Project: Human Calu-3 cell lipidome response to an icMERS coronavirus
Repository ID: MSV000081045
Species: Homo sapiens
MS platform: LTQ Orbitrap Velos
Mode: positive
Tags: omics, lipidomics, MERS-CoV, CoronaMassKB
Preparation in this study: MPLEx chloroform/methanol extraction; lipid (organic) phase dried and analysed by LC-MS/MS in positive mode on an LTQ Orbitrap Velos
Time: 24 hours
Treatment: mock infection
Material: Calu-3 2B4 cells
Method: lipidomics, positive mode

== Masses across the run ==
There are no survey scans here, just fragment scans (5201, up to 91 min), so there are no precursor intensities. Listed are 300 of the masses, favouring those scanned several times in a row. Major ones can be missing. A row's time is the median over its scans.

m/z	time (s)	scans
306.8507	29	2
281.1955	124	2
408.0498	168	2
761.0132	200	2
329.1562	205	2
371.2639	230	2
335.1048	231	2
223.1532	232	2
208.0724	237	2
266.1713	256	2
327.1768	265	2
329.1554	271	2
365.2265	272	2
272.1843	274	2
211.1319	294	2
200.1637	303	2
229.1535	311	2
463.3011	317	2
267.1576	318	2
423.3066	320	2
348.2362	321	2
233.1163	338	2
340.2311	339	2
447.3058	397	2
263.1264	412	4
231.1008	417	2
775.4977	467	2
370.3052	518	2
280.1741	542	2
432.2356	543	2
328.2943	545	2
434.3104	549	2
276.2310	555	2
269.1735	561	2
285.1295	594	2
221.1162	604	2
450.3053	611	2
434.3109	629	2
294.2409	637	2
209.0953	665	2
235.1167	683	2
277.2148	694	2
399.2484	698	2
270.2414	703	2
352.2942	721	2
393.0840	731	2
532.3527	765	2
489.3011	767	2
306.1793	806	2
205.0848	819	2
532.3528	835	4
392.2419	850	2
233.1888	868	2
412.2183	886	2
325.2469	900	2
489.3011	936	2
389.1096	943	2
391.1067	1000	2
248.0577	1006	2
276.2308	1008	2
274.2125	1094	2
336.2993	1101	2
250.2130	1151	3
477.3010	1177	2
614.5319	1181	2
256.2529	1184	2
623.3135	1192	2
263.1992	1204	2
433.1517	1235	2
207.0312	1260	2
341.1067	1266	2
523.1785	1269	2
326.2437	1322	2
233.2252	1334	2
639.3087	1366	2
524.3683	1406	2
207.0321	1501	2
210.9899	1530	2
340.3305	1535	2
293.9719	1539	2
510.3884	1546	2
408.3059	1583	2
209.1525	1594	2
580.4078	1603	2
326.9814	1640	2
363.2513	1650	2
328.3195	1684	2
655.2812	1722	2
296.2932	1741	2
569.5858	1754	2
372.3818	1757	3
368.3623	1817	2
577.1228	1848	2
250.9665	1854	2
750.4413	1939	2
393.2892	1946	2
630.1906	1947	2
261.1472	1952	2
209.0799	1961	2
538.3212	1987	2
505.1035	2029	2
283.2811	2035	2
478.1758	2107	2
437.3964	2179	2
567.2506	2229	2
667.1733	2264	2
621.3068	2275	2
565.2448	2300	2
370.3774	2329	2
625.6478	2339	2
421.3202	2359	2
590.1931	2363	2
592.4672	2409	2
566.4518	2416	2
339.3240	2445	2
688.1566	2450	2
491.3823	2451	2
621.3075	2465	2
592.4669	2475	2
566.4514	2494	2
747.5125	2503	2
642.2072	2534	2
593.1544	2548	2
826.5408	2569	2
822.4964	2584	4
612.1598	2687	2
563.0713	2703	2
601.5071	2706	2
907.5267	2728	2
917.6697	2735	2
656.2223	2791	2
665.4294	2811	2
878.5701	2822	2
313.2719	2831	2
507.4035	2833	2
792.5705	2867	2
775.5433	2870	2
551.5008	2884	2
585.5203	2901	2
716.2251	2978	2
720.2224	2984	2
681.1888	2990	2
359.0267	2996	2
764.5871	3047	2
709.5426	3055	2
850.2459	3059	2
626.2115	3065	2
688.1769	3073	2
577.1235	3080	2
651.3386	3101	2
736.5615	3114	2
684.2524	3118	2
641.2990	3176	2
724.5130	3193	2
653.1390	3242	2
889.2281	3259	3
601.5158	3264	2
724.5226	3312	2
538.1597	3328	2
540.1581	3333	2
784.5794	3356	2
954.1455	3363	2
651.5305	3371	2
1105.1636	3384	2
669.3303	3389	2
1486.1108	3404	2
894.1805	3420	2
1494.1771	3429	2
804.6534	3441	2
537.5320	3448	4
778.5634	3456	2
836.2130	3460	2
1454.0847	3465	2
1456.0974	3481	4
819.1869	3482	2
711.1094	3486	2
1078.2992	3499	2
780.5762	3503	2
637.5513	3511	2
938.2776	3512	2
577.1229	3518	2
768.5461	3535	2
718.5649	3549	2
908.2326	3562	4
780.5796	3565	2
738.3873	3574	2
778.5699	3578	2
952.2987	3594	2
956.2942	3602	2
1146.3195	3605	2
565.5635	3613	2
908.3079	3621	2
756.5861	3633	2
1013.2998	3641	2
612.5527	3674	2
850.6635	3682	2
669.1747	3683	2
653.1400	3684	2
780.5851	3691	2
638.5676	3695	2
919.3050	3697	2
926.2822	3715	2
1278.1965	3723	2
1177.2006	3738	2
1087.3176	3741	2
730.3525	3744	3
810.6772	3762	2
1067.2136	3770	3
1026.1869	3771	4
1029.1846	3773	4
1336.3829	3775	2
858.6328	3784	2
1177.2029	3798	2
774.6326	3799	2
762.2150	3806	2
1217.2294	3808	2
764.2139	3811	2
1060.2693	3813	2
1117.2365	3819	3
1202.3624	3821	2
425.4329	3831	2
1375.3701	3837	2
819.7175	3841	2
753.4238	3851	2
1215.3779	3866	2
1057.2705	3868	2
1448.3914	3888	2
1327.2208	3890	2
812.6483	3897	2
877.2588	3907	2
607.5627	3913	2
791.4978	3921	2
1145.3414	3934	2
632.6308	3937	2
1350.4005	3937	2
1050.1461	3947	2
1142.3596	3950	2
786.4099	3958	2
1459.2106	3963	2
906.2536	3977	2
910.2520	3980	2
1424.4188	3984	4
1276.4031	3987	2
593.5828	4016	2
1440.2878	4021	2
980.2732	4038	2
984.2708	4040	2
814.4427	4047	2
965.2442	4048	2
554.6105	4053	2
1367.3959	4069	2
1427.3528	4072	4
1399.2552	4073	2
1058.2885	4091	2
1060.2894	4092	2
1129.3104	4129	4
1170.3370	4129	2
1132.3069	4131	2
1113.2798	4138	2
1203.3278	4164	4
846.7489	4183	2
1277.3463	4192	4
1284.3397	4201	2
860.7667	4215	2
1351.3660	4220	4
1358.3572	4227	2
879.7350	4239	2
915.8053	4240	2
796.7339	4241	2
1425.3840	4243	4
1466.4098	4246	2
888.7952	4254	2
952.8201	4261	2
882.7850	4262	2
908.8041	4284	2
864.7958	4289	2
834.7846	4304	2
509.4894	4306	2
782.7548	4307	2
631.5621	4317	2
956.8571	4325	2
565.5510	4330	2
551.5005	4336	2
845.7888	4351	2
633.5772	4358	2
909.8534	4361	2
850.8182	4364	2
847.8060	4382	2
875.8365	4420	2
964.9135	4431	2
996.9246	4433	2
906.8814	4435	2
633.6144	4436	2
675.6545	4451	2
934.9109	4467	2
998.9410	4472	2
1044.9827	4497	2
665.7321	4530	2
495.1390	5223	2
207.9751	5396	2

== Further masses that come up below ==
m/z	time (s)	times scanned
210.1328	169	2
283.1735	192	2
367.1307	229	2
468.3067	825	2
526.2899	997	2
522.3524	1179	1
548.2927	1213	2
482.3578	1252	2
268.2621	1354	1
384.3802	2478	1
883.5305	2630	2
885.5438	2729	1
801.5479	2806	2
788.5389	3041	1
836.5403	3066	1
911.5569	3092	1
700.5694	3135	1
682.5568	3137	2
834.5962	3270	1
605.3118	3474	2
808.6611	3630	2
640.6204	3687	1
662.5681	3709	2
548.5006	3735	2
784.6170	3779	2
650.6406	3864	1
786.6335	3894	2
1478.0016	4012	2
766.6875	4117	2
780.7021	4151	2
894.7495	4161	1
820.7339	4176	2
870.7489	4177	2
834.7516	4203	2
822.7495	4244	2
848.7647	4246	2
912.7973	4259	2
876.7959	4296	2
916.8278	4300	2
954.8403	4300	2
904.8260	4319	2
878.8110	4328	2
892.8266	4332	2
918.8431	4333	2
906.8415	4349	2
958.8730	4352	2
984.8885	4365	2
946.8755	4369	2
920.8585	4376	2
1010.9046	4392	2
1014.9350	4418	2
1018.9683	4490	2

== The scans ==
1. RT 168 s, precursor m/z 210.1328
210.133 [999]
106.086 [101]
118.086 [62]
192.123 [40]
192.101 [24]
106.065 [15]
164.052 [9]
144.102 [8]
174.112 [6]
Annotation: Peaks explained: 192.123 C8H18NO4+, 174.112 C8H16NO3+, 144.102 C7H14NO2+, 118.086 C5H12NO2+, 106.086 C4H12NO2+, 106.065 C7H8N+. Tentatively bis-tris, OCCN(CCO)C(CO)(CO)CO or a related isomer (C8H19NO5, [M+H]+).
Structure candidates for C8H19NO5 [M+H]+, most likely first:
bis-tris, OCCN(CCO)C(CO)(CO)CO, p=32%
other, p=68%

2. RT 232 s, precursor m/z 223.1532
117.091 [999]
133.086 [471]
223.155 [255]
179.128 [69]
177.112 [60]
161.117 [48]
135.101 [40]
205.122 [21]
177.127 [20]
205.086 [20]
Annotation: Fragments: 179.128 C8H19O4+, 177.112 C8H17O4+, 133.086 C6H13O3+, 117.091 C6H13O2+. Tentatively 3,6,9,12-Tetraoxatetradecan-1-ol, CCOCCOCCOCCOCCO (C10H22O5, [M+H]+).
Structure candidates for C10H22O5 [M+H]+, most likely first:
3,6,9,12-Tetraoxatetradecan-1-ol, CCOCCOCCOCCOCCO, p=68%
other, p=32%

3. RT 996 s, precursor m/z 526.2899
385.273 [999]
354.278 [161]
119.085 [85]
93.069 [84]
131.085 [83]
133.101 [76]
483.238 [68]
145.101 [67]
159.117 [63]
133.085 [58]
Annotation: Fragments: 385.273 C25H37O3+, 354.278 C24H36NO+, 133.101 C10H13+, 131.085 C10H11+, 119.085 C9H11+, 93.069 C7H9+. Level 3: LPE 22:6 | C27H44NO7P | [M+H]+. The chain is known only by its carbons and double bonds.

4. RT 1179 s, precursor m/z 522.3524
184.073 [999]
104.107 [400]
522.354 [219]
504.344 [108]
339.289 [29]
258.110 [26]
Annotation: Fragments: 504.344 C26H51NO6P+, 184.073 C5H15NO4P+, 104.107 C5H14NO+. Fragments are those of a lysophosphatidylcholine. Mass fits LPC 18:1, C26H52NO7P, as [M+H]+. Double-bond position and branching are not determined.

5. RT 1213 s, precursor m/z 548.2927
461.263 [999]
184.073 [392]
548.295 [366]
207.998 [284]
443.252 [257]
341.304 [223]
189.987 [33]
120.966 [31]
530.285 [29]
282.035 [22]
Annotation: Fragment formulas: 461.263 C21H43NaO7P+, 443.252 C21H41NaO6P+, 207.998 C3H8NNaO6P+. Lipid LPS 18:0 (C24H48NO9P, [M+Na]+); chains and positions are not fixed.

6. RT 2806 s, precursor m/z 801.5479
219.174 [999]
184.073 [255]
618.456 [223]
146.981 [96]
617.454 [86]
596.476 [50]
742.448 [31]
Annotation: Tentatively Irganox 3114, CC(C)(C)c1cc(Cn2c(=O)n(Cc3cc(C(C)(C)C)c(O)c(C(C)(C)C)c3)c(=O)n(Cc3cc(C(C)(C)C)c(O)c(C(C)(C)C)c3)c2=O)cc(C(C)(C)C)c1O (C48H69N3O6, [M+NH4]+). This ion alone may not settle the call.

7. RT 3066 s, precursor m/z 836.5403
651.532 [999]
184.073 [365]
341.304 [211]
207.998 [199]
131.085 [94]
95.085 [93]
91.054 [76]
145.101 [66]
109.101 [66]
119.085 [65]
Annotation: Fragment formulas: 341.304 C21H41O3+, 131.085 C10H11+, 95.085 C7H11+. Fragments are those of a phosphatidylserine. Mass fits PS 40:6, C46H78NO10P, as [M+H]+. Only the total of carbons and double bonds is known.

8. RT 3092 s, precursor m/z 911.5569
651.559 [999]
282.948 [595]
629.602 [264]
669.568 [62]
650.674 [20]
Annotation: Probably PI 38:3, C47H85O13P, as [M+Na]+. A better scan would help confirm this.

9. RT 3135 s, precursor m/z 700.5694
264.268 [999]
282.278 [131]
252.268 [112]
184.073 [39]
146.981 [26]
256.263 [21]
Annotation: Fragments: 282.278 C18H36NO+, 264.268 C18H34N+, 252.268 C17H34N+. The fragments point to hexosylceramide: HexCer 18:1;O2/16:0, C40H77NO8, [M+H]+. Double-bond positions are not determined.

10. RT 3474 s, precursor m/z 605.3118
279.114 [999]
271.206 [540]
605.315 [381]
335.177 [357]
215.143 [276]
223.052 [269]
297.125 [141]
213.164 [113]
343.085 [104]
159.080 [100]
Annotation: Peaks explained: 335.177 C19H28O3P+, 279.114 C15H20O3P+, 271.206 C19H27O+. Putatively Bis (2,4-di-tert-butylphenyl) pentaerythritol diphosphite (C33H50O6P2, [M+H]+): CC(C)(C)c1ccc(OP2OCC3(COP(Oc4ccc(C(C)(C)C)cc4C(C)(C)C)OC3)CO2)c(C(C)(C)C)c1

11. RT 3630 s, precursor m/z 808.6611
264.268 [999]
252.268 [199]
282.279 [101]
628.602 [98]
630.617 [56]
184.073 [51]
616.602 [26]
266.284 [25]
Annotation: Peaks explained: 264.268 C18H34N+, 252.268 C17H34N+. [M+H]+ of HexCer 18:1;O2/24:2, C48H89NO8 (rule-based lipid annotation). Double-bond positions are not determined.

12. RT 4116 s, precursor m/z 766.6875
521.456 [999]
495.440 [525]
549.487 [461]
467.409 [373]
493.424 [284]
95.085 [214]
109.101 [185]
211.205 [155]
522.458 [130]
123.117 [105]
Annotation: Peaks explained: 549.487 C35H65O4+, 521.456 C33H61O4+, 495.440 C31H59O4+, 467.409 C29H55O4+. Lipid: TG 44:1 (C47H88O6, [M+NH4]+).

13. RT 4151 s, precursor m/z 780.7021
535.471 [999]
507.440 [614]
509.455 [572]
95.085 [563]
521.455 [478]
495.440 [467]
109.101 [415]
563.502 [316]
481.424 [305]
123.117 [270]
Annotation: Assigned ions: 535.471 C34H63O4+, 509.455 C32H61O4+, 507.440 C32H59O4+, 95.085 C7H11+. triacylglycerol; TG 45:1; C48H90O6; [M+NH4]+.

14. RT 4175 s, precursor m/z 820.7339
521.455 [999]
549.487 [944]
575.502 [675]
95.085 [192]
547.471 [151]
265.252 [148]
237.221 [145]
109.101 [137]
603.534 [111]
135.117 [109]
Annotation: Peaks explained: 575.502 C37H67O4+, 549.487 C35H65O4+, 521.455 C33H61O4+. triacylglycerol; TG 48:2; C51H94O6; [M+NH4]+. Only the total of carbons and double bonds is known.

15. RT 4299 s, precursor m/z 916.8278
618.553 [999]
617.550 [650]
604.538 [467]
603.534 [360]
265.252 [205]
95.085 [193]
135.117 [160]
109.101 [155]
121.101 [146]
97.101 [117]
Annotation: Assigned product ions: 617.550 C40H73O4+, 603.534 C39H71O4+, 265.252 C18H33O+. [M+NH4]+ of TG 55:3, C58H106O6 (rule-based lipid annotation). Sum composition; the individual chains are not resolved.

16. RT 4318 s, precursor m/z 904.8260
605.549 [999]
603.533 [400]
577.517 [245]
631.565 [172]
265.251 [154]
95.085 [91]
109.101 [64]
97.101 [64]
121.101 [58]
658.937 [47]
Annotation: Fragments: 631.565 C41H75O4+, 605.549 C39H73O4+, 603.533 C39H71O4+, 577.517 C37H69O4+, 109.101 C8H13+, 95.085 C7H11+. Level 3: TG 54:2 | C57H106O6 | [M+NH4]+. Sum composition; the individual chains are not resolved.

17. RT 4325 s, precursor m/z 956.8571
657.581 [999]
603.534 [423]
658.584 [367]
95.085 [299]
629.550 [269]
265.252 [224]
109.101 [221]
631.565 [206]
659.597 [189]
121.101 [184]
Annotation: Assigned ions: 657.581 C43H77O4+, 603.534 C39H71O4+. [M+NH4]+ of TG 58:4, C61H110O6 (rule-based lipid annotation). Only the total of carbons and double bonds is known.

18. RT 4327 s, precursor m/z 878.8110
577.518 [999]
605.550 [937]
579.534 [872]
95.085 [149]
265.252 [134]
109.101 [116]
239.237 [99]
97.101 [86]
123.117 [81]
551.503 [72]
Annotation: Assigned ions: 605.550 C39H73O4+, 579.534 C37H71O4+, 577.518 C37H69O4+. Lipid: TG 52:1 (C55H104O6, [M+NH4]+).

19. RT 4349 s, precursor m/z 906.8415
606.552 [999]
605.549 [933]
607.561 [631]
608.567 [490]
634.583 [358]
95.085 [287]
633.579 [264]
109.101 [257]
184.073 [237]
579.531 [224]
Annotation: Peaks explained: 633.579 C41H77O4+, 605.549 C39H73O4+, 109.101 C8H13+, 95.085 C7H11+. Lipid: TG 54:1 (C57H108O6, [M+NH4]+). Only the total of carbons and double bonds is known.

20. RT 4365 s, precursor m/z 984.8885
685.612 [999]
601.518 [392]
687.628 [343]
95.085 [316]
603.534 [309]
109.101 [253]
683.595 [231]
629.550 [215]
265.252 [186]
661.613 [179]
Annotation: Assigned product ions: 687.628 C45H83O4+, 685.612 C45H81O4+, 601.518 C39H69O4+, 95.085 C7H11+. [M+NH4]+ of TG 60:4, C63H114O6 (rule-based lipid annotation).

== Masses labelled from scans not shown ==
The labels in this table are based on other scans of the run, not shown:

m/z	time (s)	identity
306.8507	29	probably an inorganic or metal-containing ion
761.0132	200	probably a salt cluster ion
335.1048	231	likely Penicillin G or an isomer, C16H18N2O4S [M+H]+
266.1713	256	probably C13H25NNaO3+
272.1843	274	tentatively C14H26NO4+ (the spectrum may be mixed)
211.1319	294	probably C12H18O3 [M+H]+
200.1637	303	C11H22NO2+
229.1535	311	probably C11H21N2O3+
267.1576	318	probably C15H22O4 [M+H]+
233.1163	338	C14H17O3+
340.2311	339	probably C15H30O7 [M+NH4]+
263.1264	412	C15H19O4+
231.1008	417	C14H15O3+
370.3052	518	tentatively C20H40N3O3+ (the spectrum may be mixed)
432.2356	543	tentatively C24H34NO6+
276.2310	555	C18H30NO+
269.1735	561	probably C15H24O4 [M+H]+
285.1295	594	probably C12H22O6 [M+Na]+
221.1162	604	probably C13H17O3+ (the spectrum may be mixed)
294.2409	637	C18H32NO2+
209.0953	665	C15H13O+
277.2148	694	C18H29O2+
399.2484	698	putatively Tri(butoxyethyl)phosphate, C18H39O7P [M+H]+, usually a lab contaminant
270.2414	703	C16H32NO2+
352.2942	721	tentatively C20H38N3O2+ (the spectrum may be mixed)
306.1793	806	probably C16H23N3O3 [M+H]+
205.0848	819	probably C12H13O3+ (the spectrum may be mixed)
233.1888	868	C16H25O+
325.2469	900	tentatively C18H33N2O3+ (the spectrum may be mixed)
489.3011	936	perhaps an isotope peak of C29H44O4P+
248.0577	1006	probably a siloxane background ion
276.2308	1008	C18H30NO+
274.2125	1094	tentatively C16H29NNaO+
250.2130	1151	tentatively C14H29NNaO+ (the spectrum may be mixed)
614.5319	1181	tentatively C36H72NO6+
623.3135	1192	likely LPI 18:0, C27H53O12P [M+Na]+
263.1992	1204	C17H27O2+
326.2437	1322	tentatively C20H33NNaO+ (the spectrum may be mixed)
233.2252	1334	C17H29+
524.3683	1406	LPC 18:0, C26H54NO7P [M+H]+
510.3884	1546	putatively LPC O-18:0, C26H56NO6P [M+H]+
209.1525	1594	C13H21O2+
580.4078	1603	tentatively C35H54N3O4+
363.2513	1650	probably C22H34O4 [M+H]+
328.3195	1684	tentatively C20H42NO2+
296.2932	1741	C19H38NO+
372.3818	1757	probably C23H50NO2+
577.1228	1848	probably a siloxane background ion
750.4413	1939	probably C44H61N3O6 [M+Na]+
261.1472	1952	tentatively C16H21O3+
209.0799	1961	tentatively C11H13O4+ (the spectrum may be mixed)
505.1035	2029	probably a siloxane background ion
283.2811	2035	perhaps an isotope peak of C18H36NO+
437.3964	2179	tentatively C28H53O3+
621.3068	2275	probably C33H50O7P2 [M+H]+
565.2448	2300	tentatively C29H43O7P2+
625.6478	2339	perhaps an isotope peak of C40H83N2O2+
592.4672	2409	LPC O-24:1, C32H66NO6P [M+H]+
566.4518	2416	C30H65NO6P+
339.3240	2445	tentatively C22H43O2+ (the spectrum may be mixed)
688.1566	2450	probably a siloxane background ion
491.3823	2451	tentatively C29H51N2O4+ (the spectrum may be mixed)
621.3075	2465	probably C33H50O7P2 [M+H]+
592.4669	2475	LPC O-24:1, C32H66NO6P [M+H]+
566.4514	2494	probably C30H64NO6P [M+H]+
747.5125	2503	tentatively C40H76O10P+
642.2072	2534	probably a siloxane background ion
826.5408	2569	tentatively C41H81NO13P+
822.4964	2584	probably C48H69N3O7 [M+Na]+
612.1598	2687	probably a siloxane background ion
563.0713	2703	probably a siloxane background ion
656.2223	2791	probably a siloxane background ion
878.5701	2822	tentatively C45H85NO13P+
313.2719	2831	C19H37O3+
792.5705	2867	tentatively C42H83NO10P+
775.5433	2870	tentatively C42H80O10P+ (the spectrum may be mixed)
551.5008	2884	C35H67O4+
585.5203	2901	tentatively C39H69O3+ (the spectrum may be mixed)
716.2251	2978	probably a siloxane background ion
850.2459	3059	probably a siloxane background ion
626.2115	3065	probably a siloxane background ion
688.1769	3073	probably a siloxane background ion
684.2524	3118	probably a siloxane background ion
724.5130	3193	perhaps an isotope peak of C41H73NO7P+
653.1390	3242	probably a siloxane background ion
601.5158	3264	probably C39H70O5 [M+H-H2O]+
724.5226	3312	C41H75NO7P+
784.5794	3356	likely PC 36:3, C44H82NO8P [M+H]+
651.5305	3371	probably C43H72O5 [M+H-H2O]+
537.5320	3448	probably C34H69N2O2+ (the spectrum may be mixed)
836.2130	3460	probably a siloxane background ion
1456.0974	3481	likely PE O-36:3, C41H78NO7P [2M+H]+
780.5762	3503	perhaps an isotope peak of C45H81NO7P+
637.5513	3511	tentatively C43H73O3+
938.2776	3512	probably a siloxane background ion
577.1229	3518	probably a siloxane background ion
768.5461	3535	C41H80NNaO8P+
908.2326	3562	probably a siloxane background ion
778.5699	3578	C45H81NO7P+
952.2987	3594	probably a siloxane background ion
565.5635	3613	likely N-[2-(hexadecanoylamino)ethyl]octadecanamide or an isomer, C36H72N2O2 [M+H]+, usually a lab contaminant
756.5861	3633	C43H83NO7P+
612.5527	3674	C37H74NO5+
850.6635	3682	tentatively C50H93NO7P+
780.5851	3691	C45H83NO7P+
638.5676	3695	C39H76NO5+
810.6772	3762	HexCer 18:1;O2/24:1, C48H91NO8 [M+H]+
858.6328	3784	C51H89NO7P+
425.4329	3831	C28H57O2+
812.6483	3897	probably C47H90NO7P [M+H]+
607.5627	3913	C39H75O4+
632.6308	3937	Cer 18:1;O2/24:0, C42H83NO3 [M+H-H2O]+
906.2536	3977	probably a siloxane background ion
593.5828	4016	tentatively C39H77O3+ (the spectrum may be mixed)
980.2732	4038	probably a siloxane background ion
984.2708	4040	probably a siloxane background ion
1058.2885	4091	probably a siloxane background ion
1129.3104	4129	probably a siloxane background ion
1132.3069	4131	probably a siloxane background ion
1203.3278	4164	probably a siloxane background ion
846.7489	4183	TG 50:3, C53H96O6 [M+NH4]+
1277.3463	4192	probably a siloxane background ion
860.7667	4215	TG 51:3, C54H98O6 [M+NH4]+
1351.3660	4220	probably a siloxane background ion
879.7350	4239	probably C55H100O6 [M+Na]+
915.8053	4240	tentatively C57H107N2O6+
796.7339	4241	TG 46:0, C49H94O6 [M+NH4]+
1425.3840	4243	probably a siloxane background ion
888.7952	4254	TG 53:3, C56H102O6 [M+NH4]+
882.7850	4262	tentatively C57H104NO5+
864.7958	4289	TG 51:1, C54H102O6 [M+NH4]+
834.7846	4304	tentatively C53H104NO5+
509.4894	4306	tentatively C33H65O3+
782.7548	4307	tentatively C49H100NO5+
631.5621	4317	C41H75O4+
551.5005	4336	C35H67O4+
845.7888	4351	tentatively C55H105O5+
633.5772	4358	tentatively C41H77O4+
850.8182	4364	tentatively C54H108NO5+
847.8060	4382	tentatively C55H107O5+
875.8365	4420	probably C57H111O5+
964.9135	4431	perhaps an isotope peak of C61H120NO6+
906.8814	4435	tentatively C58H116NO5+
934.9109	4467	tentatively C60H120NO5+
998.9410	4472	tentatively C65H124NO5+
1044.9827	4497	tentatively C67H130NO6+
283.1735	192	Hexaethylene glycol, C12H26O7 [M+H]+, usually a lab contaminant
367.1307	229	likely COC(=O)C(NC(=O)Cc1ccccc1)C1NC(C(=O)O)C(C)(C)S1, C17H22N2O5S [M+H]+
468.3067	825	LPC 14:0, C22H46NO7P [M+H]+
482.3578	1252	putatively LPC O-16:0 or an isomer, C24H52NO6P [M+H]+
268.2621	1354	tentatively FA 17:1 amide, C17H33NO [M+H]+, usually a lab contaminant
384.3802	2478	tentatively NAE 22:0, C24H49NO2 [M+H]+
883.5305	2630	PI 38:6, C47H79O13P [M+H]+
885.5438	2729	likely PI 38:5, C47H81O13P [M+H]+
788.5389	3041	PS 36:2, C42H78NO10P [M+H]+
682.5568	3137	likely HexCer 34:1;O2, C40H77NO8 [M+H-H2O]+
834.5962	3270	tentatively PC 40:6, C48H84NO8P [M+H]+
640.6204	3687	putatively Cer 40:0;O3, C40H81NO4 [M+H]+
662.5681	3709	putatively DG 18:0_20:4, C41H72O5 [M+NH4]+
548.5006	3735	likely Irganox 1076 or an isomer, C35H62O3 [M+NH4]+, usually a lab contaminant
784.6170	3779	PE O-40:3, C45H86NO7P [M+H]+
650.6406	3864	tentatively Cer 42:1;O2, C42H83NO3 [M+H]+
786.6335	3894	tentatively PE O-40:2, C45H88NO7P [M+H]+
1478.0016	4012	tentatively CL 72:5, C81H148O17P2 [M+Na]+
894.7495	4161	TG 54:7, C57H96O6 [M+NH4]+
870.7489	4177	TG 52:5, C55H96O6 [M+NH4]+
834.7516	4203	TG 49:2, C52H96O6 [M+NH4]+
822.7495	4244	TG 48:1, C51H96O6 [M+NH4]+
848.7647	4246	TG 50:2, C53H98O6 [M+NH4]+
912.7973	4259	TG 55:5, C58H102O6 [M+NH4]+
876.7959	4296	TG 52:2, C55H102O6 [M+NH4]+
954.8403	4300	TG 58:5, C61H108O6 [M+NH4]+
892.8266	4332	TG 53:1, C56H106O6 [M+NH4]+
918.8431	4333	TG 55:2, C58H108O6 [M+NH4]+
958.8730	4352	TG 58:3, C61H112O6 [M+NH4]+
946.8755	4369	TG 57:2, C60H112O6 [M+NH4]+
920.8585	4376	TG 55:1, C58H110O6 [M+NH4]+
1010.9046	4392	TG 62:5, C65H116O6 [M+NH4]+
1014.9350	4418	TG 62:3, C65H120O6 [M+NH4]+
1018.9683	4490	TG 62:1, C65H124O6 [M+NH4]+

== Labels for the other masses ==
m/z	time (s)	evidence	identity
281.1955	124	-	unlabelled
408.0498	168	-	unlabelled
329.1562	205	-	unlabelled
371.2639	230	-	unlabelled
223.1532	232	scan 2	tentatively 3,6,9,12-Tetraoxatetradecan-1-ol, C10H22O5 [M+H]+, usually a lab contaminant
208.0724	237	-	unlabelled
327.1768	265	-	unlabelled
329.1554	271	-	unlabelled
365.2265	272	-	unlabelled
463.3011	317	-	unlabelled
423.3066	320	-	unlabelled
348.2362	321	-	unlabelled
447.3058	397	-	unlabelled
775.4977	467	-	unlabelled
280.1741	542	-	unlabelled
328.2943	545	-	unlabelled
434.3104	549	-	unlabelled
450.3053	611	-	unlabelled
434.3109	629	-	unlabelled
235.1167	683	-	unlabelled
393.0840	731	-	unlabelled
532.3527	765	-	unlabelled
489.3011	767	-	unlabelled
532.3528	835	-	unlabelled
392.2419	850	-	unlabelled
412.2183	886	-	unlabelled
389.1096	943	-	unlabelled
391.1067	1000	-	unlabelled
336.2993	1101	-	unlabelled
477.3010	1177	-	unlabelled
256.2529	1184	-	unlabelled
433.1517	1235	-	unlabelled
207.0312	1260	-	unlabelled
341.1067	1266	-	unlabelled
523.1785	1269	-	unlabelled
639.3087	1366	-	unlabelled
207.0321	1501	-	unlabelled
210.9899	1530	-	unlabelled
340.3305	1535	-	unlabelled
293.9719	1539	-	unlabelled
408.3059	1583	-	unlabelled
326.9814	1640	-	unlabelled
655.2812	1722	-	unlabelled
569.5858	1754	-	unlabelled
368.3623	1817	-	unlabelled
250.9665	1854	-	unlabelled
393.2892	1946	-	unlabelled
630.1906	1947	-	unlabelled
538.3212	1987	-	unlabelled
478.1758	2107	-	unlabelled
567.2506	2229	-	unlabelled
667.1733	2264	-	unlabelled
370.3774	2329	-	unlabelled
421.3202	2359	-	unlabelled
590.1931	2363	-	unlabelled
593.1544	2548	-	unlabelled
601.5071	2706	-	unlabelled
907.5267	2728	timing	probably [M+Na]+ of the molecule that gives 885.5438 (likely PI 38:5)
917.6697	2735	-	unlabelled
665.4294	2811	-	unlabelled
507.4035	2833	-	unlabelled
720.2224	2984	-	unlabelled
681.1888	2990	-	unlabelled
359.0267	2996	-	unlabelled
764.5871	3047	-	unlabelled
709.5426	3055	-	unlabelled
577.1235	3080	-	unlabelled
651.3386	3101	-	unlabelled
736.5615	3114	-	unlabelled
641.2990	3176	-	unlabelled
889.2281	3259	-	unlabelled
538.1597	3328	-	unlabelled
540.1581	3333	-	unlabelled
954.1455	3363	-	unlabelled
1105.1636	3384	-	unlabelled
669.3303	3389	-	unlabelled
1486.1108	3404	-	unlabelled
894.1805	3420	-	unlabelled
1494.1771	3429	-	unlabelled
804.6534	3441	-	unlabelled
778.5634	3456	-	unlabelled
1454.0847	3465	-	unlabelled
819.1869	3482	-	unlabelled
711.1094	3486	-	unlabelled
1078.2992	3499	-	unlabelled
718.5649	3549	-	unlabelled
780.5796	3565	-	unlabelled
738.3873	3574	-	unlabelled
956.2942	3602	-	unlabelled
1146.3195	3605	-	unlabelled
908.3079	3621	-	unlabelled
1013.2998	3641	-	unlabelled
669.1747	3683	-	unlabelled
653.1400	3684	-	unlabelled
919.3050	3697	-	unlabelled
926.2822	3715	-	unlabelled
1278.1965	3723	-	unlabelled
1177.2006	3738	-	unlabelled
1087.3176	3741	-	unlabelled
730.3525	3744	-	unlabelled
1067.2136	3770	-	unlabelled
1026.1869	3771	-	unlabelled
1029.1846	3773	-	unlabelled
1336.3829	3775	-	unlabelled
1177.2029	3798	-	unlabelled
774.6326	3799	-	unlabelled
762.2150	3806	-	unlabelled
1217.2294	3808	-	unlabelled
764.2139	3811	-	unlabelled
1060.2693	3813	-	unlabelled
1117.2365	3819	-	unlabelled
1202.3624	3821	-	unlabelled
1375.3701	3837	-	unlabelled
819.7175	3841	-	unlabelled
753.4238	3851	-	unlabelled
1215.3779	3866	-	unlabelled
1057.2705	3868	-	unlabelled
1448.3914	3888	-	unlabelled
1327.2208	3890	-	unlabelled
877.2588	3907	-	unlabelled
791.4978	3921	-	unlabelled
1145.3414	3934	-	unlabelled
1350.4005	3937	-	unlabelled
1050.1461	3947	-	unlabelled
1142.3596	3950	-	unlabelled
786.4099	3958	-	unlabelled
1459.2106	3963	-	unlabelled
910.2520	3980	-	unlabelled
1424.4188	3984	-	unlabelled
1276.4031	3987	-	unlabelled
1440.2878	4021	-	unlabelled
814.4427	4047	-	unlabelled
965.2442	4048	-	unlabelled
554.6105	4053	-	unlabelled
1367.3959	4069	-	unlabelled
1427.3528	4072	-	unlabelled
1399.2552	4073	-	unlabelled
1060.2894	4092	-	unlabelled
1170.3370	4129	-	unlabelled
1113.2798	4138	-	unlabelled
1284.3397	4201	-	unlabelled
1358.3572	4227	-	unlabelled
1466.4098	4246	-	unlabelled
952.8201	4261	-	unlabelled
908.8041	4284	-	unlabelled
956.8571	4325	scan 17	TG 58:4, C61H110O6 [M+NH4]+
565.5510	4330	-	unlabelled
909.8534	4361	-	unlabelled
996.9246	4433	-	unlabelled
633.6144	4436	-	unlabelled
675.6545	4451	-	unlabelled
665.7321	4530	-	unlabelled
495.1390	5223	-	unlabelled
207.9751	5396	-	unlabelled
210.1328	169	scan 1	tentatively bis-tris or an isomer, C8H19NO5 [M+H]+, usually a lab contaminant
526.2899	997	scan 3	LPE 22:6, C27H44NO7P [M+H]+
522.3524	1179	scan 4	LPC 18:1, C26H52NO7P [M+H]+
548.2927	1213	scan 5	LPS 18:0, C24H48NO9P [M+Na]+
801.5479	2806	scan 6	tentatively Irganox 3114, C48H69N3O6 [M+NH4]+, usually a lab contaminant
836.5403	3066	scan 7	PS 40:6, C46H78NO10P [M+H]+
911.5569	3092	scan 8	likely PI 38:3, C47H85O13P [M+Na]+
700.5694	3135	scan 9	HexCer 18:1;O2/16:0, C40H77NO8 [M+H]+
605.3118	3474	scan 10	putatively Bis (2,4-di-tert-butylphenyl) pentaerythritol diphosphite, C33H50O6P2 [M+H]+, usually a lab contaminant
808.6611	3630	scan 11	HexCer 18:1;O2/24:2, C48H89NO8 [M+H]+
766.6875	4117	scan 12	TG 44:1, C47H88O6 [M+NH4]+
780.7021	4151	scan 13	TG 45:1, C48H90O6 [M+NH4]+
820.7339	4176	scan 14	TG 48:2, C51H94O6 [M+NH4]+
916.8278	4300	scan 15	TG 55:3, C58H106O6 [M+NH4]+
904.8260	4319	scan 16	TG 54:2, C57H106O6 [M+NH4]+
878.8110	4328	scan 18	TG 52:1, C55H104O6 [M+NH4]+
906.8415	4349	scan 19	TG 54:1, C57H108O6 [M+NH4]+
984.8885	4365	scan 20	TG 60:4, C63H114O6 [M+NH4]+

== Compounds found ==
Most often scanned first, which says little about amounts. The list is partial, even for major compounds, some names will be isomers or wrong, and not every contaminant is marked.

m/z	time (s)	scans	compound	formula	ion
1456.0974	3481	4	likely PE O-36:3	C41H78NO7P	[2M+H]+
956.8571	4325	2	TG 58:4	C61H110O6	[M+NH4]+
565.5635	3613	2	likely N-[2-(hexadecanoylamino)ethyl]octadecanamide or an isomer, usually a lab contaminant	C36H72N2O2	[M+H]+
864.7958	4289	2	TG 51:1	C54H102O6	[M+NH4]+
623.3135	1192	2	likely LPI 18:0	C27H53O12P	[M+Na]+
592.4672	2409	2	LPC O-24:1	C32H66NO6P	[M+H]+
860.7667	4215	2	TG 51:3	C54H98O6	[M+NH4]+
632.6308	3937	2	Cer 18:1;O2/24:0	C42H83NO3	[M+H-H2O]+
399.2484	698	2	putatively Tri(butoxyethyl)phosphate, usually a lab contaminant	C18H39O7P	[M+H]+
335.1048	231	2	likely Penicillin G or an isomer	C16H18N2O4S	[M+H]+
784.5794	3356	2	likely PC 36:3	C44H82NO8P	[M+H]+
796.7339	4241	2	TG 46:0	C49H94O6	[M+NH4]+
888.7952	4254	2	TG 53:3	C56H102O6	[M+NH4]+
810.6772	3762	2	HexCer 18:1;O2/24:1	C48H91NO8	[M+H]+
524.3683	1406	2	LPC 18:0	C26H54NO7P	[M+H]+
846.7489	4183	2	TG 50:3	C53H96O6	[M+NH4]+
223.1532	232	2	tentatively 3,6,9,12-Tetraoxatetradecan-1-ol, usually a lab contaminant	C10H22O5	[M+H]+
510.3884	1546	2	putatively LPC O-18:0	C26H56NO6P	[M+H]+
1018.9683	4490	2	TG 62:1	C65H124O6	[M+NH4]+
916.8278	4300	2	TG 55:3	C58H106O6	[M+NH4]+
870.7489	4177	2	TG 52:5	C55H96O6	[M+NH4]+
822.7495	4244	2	TG 48:1	C51H96O6	[M+NH4]+
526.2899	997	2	LPE 22:6	C27H44NO7P	[M+H]+
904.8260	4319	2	TG 54:2	C57H106O6	[M+NH4]+
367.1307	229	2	likely COC(=O)C(NC(=O)Cc1ccccc1)C1NC(C(=O)O)C(C)(C)S1	C17H22N2O5S	[M+H]+
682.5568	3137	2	likely HexCer 34:1;O2	C40H77NO8	[M+H-H2O]+
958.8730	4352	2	TG 58:3	C61H112O6	[M+NH4]+
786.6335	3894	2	tentatively PE O-40:2	C45H88NO7P	[M+H]+
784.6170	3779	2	PE O-40:3	C45H86NO7P	[M+H]+
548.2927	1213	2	LPS 18:0	C24H48NO9P	[M+Na]+
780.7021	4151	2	TG 45:1	C48H90O6	[M+NH4]+
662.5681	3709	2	putatively DG 18:0_20:4	C41H72O5	[M+NH4]+
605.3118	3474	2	putatively Bis (2,4-di-tert-butylphenyl) pentaerythritol diphosphite, usually a lab contaminant	C33H50O6P2	[M+H]+
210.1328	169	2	tentatively bis-tris or an isomer, usually a lab contaminant	C8H19NO5	[M+H]+
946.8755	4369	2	TG 57:2	C60H112O6	[M+NH4]+
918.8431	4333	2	TG 55:2	C58H108O6	[M+NH4]+
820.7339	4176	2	TG 48:2	C51H94O6	[M+NH4]+
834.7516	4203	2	TG 49:2	C52H96O6	[M+NH4]+
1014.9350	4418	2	TG 62:3	C65H120O6	[M+NH4]+
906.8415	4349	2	TG 54:1	C57H108O6	[M+NH4]+
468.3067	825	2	LPC 14:0	C22H46NO7P	[M+H]+
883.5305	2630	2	PI 38:6	C47H79O13P	[M+H]+
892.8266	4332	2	TG 53:1	C56H106O6	[M+NH4]+
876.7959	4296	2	TG 52:2	C55H102O6	[M+NH4]+
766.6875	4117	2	TG 44:1	C47H88O6	[M+NH4]+
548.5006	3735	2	likely Irganox 1076 or an isomer, usually a lab contaminant	C35H62O3	[M+NH4]+
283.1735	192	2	Hexaethylene glycol, usually a lab contaminant	C12H26O7	[M+H]+
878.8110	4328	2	TG 52:1	C55H104O6	[M+NH4]+
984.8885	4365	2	TG 60:4	C63H114O6	[M+NH4]+
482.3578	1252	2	putatively LPC O-16:0 or an isomer	C24H52NO6P	[M+H]+
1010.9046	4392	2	TG 62:5	C65H116O6	[M+NH4]+
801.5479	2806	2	tentatively Irganox 3114, usually a lab contaminant	C48H69N3O6	[M+NH4]+
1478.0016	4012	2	tentatively CL 72:5	C81H148O17P2	[M+Na]+
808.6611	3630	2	HexCer 18:1;O2/24:2	C48H89NO8	[M+H]+
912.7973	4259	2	TG 55:5	C58H102O6	[M+NH4]+
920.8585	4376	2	TG 55:1	C58H110O6	[M+NH4]+
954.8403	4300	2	TG 58:5	C61H108O6	[M+NH4]+
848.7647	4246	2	TG 50:2	C53H98O6	[M+NH4]+
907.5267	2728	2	likely PI 38:5	C47H81O13P	probably [M+Na]+
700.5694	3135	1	HexCer 18:1;O2/16:0	C40H77NO8	[M+H]+
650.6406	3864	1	tentatively Cer 42:1;O2	C42H83NO3	[M+H]+
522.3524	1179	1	LPC 18:1	C26H52NO7P	[M+H]+
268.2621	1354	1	tentatively FA 17:1 amide, usually a lab contaminant	C17H33NO	[M+H]+
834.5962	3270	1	tentatively PC 40:6	C48H84NO8P	[M+H]+
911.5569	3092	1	likely PI 38:3	C47H85O13P	[M+Na]+
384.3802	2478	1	tentatively NAE 22:0	C24H49NO2	[M+H]+
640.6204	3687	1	putatively Cer 40:0;O3	C40H81NO4	[M+H]+
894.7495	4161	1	TG 54:7	C57H96O6	[M+NH4]+
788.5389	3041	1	PS 36:2	C42H78NO10P	[M+H]+
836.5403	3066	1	PS 40:6	C46H78NO10P	[M+H]+